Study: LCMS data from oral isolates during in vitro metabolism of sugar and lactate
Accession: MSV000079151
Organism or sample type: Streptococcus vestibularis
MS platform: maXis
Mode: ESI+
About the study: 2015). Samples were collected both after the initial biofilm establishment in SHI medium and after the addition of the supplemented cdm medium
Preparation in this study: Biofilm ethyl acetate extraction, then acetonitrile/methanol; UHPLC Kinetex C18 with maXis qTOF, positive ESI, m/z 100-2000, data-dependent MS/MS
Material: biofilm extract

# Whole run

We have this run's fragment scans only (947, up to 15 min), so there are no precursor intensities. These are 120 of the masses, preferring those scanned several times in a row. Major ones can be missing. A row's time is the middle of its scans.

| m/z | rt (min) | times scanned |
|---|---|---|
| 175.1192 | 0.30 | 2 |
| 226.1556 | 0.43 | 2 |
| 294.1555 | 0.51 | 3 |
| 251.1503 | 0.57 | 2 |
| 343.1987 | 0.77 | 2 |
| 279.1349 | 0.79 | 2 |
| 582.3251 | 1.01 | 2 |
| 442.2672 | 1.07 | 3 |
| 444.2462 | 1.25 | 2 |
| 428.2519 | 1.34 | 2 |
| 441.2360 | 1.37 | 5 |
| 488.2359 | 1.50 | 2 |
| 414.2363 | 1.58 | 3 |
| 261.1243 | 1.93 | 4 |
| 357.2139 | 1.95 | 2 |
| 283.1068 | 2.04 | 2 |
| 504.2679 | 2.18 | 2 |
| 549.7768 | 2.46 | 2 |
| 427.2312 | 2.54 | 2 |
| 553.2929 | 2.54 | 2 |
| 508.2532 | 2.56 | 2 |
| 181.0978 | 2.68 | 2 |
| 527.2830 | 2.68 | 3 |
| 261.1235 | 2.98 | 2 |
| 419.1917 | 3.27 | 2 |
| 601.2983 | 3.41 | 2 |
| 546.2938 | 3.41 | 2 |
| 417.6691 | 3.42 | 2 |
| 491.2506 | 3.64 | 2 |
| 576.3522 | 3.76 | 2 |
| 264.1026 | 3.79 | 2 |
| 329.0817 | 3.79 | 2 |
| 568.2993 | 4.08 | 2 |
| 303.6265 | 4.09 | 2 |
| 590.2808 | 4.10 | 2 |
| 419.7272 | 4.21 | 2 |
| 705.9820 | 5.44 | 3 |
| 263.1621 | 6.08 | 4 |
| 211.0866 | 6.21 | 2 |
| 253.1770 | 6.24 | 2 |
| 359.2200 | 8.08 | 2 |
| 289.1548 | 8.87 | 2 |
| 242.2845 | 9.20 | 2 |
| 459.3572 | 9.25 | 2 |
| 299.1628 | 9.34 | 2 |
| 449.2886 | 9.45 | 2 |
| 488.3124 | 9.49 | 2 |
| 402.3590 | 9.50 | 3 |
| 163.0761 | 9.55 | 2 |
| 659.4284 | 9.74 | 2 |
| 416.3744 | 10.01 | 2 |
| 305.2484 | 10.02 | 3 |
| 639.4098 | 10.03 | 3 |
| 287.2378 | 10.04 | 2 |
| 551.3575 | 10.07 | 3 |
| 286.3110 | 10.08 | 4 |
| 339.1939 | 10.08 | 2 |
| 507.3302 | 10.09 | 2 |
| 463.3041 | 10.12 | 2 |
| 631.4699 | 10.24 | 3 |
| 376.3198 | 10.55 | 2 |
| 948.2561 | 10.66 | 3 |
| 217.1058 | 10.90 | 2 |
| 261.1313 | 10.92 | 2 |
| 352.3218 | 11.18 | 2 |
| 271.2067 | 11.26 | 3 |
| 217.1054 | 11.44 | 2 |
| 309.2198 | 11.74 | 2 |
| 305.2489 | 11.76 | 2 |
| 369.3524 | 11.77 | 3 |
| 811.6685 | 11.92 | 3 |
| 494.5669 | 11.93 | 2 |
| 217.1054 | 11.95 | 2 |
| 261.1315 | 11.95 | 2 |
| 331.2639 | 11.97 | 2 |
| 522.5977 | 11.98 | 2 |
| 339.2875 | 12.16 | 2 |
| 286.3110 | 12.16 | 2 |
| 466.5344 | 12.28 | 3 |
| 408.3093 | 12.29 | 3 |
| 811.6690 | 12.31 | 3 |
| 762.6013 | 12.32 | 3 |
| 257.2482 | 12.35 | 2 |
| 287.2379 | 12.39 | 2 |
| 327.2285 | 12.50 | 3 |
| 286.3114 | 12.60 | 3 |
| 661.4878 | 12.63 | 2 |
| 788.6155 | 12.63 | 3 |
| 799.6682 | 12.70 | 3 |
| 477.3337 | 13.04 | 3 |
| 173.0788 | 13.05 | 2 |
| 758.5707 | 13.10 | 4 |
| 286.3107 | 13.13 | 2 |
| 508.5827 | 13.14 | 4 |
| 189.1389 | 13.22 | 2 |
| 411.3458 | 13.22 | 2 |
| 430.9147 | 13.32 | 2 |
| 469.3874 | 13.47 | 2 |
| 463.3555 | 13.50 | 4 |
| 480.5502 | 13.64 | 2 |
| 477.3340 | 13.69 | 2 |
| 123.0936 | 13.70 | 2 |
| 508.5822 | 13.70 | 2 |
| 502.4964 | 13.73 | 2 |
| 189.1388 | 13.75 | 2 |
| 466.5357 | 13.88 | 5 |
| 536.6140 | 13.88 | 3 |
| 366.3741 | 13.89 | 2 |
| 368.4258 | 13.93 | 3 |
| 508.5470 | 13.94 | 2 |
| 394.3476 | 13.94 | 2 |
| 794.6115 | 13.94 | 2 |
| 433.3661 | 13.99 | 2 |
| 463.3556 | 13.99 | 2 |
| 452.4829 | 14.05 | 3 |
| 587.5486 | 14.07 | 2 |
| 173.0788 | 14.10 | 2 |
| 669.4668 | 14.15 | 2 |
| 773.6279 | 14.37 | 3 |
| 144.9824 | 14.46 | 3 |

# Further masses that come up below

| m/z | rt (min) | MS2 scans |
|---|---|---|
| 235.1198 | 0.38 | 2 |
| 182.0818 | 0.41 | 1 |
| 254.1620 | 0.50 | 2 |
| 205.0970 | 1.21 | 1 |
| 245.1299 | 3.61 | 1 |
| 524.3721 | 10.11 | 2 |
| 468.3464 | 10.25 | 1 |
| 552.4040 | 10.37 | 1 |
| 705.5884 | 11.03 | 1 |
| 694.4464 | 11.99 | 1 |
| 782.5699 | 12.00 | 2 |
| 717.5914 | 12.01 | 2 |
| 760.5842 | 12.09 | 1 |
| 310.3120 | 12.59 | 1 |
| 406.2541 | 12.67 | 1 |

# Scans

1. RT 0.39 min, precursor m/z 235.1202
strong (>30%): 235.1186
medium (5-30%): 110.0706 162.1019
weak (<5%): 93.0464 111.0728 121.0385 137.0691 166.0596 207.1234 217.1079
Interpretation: Likely Cyclo(his-pro), O=C1C(Cc2cnc[nH]2)N=C(O)C2CCCN12 (C11H14N4O2, [M+H]+). Confidence 0.84. Likely class: Carboxylic acids and derivatives.
Assigned peaks: 235.1186 C11H15N4O2+ precursor; 217.1079 C11H13N4O+ (loss of H2O); 207.1234 C10H15N4O+ (loss of CO); 166.0596 C7H8N3O2+ (loss of C4H7N); 162.1019 C9H12N3+ (loss of C2H3NO2); 137.0691 C7H9N2O+ (loss of C4H6N2O); 121.0385 C6H5N2O+ (loss of C5H10N2O); 110.0706 C5H8N3+ histidine immonium; 93.0464 C5H5N2+ (loss of C6H10N2O2)
Ranked candidates for C11H14N4O2 [M+H]+: 0.84 Cyclo(his-pro), O=C1C(Cc2cnc[nH]2)N=C(O)C2CCCN12; 0.16 other

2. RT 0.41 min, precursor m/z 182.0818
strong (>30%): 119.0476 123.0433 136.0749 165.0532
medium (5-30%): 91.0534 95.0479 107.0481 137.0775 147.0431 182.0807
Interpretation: [M+H]+, C9H11NO3, NC(Cc1ccc(O)cc1)C(=O)O, Tyrosine [level 2]. Compound class: Carboxylic acids and derivatives.
Assigned peaks: 182.0807 C9H12NO3+ precursor; 165.0532 C9H9O3+ (loss of NH3); 147.0431 C9H7O2+ (loss of H2O + NH3); 136.0749 C8H10NO+ (loss of CH2O2); 123.0433 C7H7O2+ (loss of C2H5NO); 119.0476 C8H7O+ (loss of CH5NO2); 107.0481 C7H7O+ (loss of C2H5NO2); 95.0479 C6H7O+ (loss of C3H5NO2); 91.0534 C7H7+ (loss of C2H5NO3)

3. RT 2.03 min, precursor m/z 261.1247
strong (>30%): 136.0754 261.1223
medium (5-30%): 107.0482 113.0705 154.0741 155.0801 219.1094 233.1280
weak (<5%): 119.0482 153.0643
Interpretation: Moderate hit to cyclo(tyrosyl-prolyl), O=C1NC(Cc2ccc(O)cc2)C(=O)N2CCCC12; C14H16N2O3 as [M+H]+. The formula is firmer than the structure. Class: Organic acids and derivatives / Carboxylic acids and derivatives.
Assigned peaks: 261.1223 C14H17N2O3+ precursor; 233.1280 C13H17N2O2+ (loss of CO); 155.0801 C7H11N2O2+ (loss of C7H6O); 153.0643 C7H9N2O2+ (loss of C7H8O); 136.0754 C8H10NO+ (loss of C6H7NO2); 119.0482 C8H7O+ (loss of C6H10N2O2); 113.0705 C5H9N2O+ (loss of C9H8O2); 107.0482 C7H7O+ (loss of C7H10N2O2)

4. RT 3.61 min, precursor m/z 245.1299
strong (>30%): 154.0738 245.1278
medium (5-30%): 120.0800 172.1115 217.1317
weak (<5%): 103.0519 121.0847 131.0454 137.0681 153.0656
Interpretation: Likely cyclo(L-Phe-D-Pro), O=C1NC(Cc2ccccc2)C(=O)N2CCCC12 or a close isomer (C14H16N2O2, [M+H]+). Confidence 0.81. Likely class: Carboxylic acids and derivatives.
Assigned peaks: 245.1278 C14H17N2O2+ precursor; 217.1317 C13H17N2O+ (loss of CO); 172.1115 C12H14N+ (loss of C2H3NO2); 153.0656 C7H9N2O2+ (loss of C7H8); 120.0800 C8H10N+ (loss of C6H7NO2)

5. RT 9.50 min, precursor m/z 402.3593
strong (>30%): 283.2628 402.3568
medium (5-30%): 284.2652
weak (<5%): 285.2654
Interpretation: [M]+ of C23H48NO4; a weak lead is 2-hexadecanoyloxyethyl-bis(2-hydroxyethyl)-methylazanium, CCCCCCCCCCCCCCCC(=O)OCC[N+](C)(CCO)CCO or something close to it. Confidence 0.70.
Assigned peaks: 402.3568 C23H48NO4+ precursor; 283.2628 C18H35O2+ (loss of C5H13NO2)

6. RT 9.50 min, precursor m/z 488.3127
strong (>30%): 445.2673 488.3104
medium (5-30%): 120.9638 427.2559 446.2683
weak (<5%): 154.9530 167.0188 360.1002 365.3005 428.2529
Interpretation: Likely the lipid LPE O-18:1 (C23H48NO6P, [M+Na]+). Confidence 0.75.
Assigned peaks: 488.3104 C23H48NNaO6P+ precursor; 445.2673 C21H43NaO6P+ (loss of C2H5N); 428.2529 C20H40NNaO5P+ (loss of C3H8O); 427.2559 C21H41NaO5P+ (loss of C2H7NO); 365.3005 C21H42NaO3+ (loss of C2H6NO3P)

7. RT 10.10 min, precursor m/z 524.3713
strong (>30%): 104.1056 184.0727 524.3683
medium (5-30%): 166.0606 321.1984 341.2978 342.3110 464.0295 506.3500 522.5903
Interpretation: Lipid: LPC 18:0 (C26H54NO7P, [M+H]+).
Assigned peaks: 524.3683 C26H55NO7P+ precursor; 184.0727 C5H15NO4P+; 166.0606 C5H13NO3P+; 104.1056 C5H14NO+

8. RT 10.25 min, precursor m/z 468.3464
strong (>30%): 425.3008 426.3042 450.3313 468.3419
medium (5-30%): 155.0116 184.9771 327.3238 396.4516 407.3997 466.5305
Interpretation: Likely the lipid LPE O-18:0 (C23H50NO6P, [M+H]+). A better scan would help confirm this. Confidence 0.70.
Assigned peaks: 468.3419 C23H51NO6P+ precursor; 450.3313 C23H49NO5P+ (loss of H2O); 425.3008 C21H46O6P+ (loss of C2H5N); 327.3238 C21H43O2+ (loss of C2H8NO4P)

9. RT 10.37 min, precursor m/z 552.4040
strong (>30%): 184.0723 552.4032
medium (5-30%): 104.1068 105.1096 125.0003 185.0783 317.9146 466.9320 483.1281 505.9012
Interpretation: Fragments are those of a lysophosphatidylcholine. Mass fits LPC 20:0, C28H58NO7P, as [M+H]+. The spectrum gives chain length, not branching or attachment site.
Assigned peaks: 552.4032 C28H59NO7P+ precursor; 184.0723 C5H15NO4P+; 125.0003 C2H6O4P+; 104.1068 C5H14NO+

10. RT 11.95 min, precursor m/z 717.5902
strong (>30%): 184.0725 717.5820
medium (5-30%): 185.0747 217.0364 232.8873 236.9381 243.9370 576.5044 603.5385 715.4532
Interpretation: Fragments are those of a sphingomyelin. Mass fits SM 35:1;O2, C40H81N2O6P, as [M+H]+. Sum composition; the individual chains are not resolved.
Assigned peaks: 717.5820 C40H82N2O6P+ precursor; 217.0364 C7H10N2O4P+; 184.0725 C5H15NO4P+

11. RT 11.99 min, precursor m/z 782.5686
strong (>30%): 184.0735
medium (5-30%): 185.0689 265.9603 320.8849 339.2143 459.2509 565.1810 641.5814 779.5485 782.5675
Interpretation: Likely the lipid PC 36:4 (C44H80NO8P, [M+H]+). Confidence 0.79.
Assigned peaks: 782.5675 C44H81NO8P+ precursor; 459.2509 C23H40O7P+; 339.2143 C19H31O5+

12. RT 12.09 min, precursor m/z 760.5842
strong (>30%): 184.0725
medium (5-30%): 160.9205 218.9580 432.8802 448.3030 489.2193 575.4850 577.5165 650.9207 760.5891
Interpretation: Level 3: PC 34:1 | C42H82NO8P | [M+H]+. Sum composition; the individual chains are not resolved.
Assigned peaks: 760.5891 C42H83NO8P+ precursor; 577.5165 C37H69O4+ (loss of C5H14NO4P); 184.0725 C5H15NO4P+

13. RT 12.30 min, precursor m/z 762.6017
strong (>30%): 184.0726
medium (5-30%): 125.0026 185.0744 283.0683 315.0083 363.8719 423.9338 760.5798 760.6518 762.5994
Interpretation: phosphatidylcholine; PC 34:0; C42H84NO8P; [M+H]+.
Assigned peaks: 762.5994 C42H85NO8P+ precursor; 184.0726 C5H15NO4P+

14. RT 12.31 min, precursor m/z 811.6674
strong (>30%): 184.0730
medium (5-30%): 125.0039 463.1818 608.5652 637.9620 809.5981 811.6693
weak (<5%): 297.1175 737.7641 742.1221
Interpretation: Level 3: SM 42:3;O2 | C47H91N2O6P | [M+H]+. Sum composition; the individual chains are not resolved.
Assigned peaks: 811.6693 C47H92N2O6P+ precursor; 184.0730 C5H15NO4P+

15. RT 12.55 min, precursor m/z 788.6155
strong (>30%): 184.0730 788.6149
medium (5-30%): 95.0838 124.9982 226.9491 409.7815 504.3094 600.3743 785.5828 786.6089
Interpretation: phosphatidylcholine; PC 36:1; C44H86NO8P; [M+H]+.
Assigned peaks: 788.6149 C44H87NO8P+ precursor; 504.3094 C25H47NO7P+; 184.0730 C5H15NO4P+; 124.9982 C2H6O4P+; 95.0838 C7H11+

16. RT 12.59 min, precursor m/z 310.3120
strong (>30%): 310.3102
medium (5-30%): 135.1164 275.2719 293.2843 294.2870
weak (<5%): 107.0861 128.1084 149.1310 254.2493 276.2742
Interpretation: A weak lead: FA 20:1 amide, C20H39NO, [M+H]+. Confidence 0.65.
Assigned peaks: 310.3102 C20H40NO+ precursor; 293.2843 C20H37O+ (loss of NH3); 275.2719 C20H35+ (loss of H2O + NH3); 254.2493 C16H32NO+ (loss of C4H8); 149.1310 C11H17+; 135.1164 C10H15+; 128.1084 C7H14NO+ (loss of C13H26); 107.0861 C8H11+

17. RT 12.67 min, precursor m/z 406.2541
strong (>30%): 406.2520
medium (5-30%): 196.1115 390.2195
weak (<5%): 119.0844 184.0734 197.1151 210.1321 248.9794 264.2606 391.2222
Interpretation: Likely diAMS, CC(C)(c1ccccc1)c1ccc(Nc2ccc(C(C)(C)c3ccccc3)cc2)cc1 (C30H31N, [M+H]+). Confidence 0.83.
Assigned peaks: 406.2520 C30H32N+ precursor; 390.2195 C29H28N+ (loss of CH4); 196.1115 C14H14N+; 119.0844 C9H11+ from *C(C)(C)c1ccccc1
Ranked candidates for C30H31N [M+H]+: 0.83 diAMS, CC(C)(c1ccccc1)c1ccc(Nc2ccc(C(C)(C)c3ccccc3)cc2)cc1; 0.17 other

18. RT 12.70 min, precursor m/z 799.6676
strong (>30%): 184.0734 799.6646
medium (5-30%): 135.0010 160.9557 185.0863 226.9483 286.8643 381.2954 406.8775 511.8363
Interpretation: SM 41:2;O2, C46H91N2O6P, [M+H]+; sphingomyelin by its class-specific fragments. Sum composition; the individual chains are not resolved.

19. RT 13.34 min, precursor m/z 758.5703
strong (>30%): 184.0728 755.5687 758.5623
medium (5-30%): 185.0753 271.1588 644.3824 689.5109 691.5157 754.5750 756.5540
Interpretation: [M+H]+ of PC 34:2, C42H80NO8P (rule-based lipid annotation).
Assigned peaks: 758.5623 C42H81NO8P+ precursor; 689.5109 C38H74O8P+ (loss of C4H7N); 184.0728 C5H15NO4P+

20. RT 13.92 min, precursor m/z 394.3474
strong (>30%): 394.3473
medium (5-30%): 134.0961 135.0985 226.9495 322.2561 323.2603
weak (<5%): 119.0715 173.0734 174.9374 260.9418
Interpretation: [M+H]+ of C28H43N; a weak lead is DODPA, CC(C)(C)CC(C)(C)c1ccc(Nc2ccc(C(C)(C)CC(C)(C)C)cc2)cc1 or something close to it.

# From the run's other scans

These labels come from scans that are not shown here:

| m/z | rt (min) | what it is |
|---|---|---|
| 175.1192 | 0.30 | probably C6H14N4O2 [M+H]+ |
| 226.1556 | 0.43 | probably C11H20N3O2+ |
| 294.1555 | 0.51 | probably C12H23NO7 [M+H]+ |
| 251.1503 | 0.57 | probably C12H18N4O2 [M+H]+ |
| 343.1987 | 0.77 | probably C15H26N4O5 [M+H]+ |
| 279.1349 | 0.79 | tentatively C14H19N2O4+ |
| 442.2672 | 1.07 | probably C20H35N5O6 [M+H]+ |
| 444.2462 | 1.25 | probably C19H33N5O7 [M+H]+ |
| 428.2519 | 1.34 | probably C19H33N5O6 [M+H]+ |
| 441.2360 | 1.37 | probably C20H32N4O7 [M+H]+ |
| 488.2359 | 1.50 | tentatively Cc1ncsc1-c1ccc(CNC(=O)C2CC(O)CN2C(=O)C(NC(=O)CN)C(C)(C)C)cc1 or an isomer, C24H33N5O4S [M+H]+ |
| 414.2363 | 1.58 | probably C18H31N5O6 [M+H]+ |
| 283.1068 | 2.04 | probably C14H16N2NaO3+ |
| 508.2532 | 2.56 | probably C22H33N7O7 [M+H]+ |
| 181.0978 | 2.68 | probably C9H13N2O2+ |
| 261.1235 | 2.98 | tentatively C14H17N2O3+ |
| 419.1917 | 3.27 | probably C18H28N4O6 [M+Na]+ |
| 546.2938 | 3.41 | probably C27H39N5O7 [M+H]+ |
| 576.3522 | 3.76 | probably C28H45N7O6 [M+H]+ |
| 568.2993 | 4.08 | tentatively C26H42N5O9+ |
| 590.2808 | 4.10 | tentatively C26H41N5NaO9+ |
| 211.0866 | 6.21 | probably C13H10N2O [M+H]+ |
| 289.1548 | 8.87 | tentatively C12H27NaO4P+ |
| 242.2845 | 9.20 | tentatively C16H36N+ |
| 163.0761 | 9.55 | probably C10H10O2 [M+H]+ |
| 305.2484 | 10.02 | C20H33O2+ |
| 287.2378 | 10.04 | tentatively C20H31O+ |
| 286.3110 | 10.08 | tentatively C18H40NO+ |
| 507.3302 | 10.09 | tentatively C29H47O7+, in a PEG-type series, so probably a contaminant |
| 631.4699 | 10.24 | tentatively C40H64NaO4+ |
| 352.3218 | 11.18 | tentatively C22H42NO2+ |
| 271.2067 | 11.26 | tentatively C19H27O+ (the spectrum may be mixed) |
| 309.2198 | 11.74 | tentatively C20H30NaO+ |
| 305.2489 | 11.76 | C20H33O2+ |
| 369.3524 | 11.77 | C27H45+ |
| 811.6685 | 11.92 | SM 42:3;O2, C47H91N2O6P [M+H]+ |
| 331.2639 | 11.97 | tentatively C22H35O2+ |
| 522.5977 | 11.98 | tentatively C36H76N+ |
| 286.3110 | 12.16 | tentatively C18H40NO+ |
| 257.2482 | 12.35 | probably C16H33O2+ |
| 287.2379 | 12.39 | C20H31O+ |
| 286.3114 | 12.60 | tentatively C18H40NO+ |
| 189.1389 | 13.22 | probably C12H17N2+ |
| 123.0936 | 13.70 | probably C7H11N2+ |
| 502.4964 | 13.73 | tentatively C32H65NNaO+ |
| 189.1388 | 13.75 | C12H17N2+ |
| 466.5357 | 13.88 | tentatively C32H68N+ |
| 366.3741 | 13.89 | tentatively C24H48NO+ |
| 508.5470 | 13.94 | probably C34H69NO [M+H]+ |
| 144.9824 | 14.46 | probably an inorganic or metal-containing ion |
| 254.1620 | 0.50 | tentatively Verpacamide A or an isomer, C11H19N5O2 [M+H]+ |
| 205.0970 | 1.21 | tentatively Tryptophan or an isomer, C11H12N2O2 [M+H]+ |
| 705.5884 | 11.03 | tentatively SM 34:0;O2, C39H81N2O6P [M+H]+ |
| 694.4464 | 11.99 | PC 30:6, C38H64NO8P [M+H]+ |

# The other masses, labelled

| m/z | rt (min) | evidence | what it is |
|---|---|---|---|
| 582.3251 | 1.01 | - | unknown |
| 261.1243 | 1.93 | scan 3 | tentatively cyclo(tyrosyl-prolyl) or an isomer, C14H16N2O3 [M+H]+ |
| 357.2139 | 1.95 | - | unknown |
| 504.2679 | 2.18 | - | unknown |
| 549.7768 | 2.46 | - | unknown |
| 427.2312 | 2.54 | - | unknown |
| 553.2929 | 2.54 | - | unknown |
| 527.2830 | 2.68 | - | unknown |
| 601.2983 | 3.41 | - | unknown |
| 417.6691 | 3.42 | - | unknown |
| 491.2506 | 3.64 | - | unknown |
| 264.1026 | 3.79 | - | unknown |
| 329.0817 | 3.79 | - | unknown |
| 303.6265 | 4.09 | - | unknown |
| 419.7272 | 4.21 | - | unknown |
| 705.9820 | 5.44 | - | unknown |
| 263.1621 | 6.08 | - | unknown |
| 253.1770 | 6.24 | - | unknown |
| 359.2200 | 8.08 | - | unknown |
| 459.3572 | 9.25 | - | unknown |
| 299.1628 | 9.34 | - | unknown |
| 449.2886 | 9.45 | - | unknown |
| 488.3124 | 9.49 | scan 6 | likely LPE O-18:1, C23H48NO6P [M+Na]+ |
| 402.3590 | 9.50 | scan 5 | tentatively 2-hexadecanoyloxyethyl-bis(2-hydroxyethyl)-methylazanium or an isomer, C23H48NO4 [M]+, usually a lab contaminant |
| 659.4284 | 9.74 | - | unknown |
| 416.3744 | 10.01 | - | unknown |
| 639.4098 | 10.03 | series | probably a PEG-type polymer or detergent, one of a series 44.026 Da apart in neutral mass |
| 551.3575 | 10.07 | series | probably a PEG-type polymer or detergent, one of a series 44.026 Da apart in neutral mass |
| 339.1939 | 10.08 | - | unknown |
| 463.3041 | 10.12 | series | probably a PEG-type polymer or detergent, one of a series 44.026 Da apart in neutral mass |
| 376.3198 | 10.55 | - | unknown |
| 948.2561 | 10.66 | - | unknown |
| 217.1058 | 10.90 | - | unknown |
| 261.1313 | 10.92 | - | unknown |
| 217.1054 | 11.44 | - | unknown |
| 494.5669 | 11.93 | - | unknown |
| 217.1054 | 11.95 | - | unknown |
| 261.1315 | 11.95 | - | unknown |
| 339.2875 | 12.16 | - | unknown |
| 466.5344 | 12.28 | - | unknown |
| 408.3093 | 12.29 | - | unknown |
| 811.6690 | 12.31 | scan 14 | SM 42:3;O2, C47H91N2O6P [M+H]+ |
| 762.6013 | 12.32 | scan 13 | PC 34:0, C42H84NO8P [M+H]+ |
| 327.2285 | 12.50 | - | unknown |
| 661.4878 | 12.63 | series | probably a PEG-type polymer or detergent, one of a series 44.026 Da apart in neutral mass |
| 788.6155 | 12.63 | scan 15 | PC 36:1, C44H86NO8P [M+H]+ |
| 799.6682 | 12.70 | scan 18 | SM 41:2;O2, C46H91N2O6P [M+H]+ |
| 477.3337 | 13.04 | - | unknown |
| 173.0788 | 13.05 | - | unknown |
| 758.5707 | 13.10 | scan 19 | PC 34:2, C42H80NO8P [M+H]+ |
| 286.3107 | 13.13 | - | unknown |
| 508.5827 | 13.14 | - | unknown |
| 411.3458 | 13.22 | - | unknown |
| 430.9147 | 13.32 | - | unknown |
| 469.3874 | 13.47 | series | probably a PEG-type polymer or detergent, one of a series 44.026 Da apart in neutral mass |
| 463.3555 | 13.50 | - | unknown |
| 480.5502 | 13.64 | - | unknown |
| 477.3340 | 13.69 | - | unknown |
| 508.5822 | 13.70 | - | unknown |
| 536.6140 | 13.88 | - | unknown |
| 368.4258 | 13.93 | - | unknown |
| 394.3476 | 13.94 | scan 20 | tentatively DODPA or an isomer, C28H43N [M+H]+, usually a lab contaminant |
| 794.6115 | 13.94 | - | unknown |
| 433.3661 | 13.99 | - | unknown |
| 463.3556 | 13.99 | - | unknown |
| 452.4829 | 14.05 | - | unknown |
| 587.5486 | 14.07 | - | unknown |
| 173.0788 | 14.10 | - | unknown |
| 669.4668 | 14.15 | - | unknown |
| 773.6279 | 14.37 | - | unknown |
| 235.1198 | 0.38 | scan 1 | likely Cyclo(his-pro), C11H14N4O2 [M+H]+ |
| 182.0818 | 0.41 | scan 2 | putatively Tyrosine, C9H11NO3 [M+H]+ |
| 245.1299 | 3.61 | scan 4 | likely cyclo(L-Phe-D-Pro) or an isomer, C14H16N2O2 [M+H]+ |
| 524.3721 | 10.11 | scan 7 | LPC 18:0, C26H54NO7P [M+H]+ |
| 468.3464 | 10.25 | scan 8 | likely LPE O-18:0, C23H50NO6P [M+H]+ |
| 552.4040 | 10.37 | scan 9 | LPC 20:0, C28H58NO7P [M+H]+ |
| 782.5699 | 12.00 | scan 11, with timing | likely PC 36:4, C44H80NO8P [M+H]+, though it may just be [M+Na]+ of the molecule that gives 760.5842 (PC 34:1) |
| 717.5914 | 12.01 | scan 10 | SM 35:1;O2, C40H81N2O6P [M+H]+ |
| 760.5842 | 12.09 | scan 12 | PC 34:1, C42H82NO8P [M+H]+ |
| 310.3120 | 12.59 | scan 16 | tentatively FA 20:1 amide, C20H39NO [M+H]+ |
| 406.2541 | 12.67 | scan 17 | likely diAMS, C30H31N [M+H]+, usually a lab contaminant |

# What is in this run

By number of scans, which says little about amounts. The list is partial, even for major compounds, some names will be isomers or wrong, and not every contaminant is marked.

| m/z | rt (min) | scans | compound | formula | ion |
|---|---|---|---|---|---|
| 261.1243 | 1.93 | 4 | tentatively cyclo(tyrosyl-prolyl) or an isomer | C14H16N2O3 | [M+H]+ |
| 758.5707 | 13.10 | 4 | PC 34:2 | C42H80NO8P | [M+H]+ |
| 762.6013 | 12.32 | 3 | PC 34:0 | C42H84NO8P | [M+H]+ |
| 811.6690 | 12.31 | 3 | SM 42:3;O2 | C47H91N2O6P | [M+H]+ |
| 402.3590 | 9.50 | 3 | tentatively 2-hexadecanoyloxyethyl-bis(2-hydroxyethyl)-methylazanium or an isomer, usually a lab contaminant | C23H48NO4 | [M]+ |
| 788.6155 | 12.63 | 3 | PC 36:1 | C44H86NO8P | [M+H]+ |
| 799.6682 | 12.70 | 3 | SM 41:2;O2 | C46H91N2O6P | [M+H]+ |
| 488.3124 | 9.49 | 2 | likely LPE O-18:1 | C23H48NO6P | [M+Na]+ |
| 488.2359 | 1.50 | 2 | tentatively Cc1ncsc1-c1ccc(CNC(=O)C2CC(O)CN2C(=O)C(NC(=O)CN)C(C)(C)C)cc1 or an isomer | C24H33N5O4S | [M+H]+ |
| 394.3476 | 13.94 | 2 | tentatively DODPA or an isomer, usually a lab contaminant | C28H43N | [M+H]+ |
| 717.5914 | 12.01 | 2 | SM 35:1;O2 | C40H81N2O6P | [M+H]+ |
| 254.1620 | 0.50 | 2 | tentatively Verpacamide A or an isomer | C11H19N5O2 | [M+H]+ |
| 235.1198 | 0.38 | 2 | likely Cyclo(his-pro) | C11H14N4O2 | [M+H]+ |
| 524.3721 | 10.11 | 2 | LPC 18:0 | C26H54NO7P | [M+H]+ |
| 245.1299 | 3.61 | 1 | likely cyclo(L-Phe-D-Pro) or an isomer | C14H16N2O2 | [M+H]+ |
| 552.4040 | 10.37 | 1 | LPC 20:0 | C28H58NO7P | [M+H]+ |
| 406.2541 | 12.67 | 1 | likely diAMS, usually a lab contaminant | C30H31N | [M+H]+ |
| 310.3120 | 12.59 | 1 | tentatively FA 20:1 amide | C20H39NO | [M+H]+ |
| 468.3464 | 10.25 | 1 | likely LPE O-18:0 | C23H50NO6P | [M+H]+ |
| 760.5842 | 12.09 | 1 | PC 34:1 | C42H82NO8P | [M+H]+ |
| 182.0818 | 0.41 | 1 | putatively Tyrosine | C9H11NO3 | [M+H]+ |
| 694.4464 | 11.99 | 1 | PC 30:6 | C38H64NO8P | [M+H]+ |
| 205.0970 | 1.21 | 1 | tentatively Tryptophan or an isomer | C11H12N2O2 | [M+H]+ |
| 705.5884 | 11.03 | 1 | tentatively SM 34:0;O2 | C39H81N2O6P | [M+H]+ |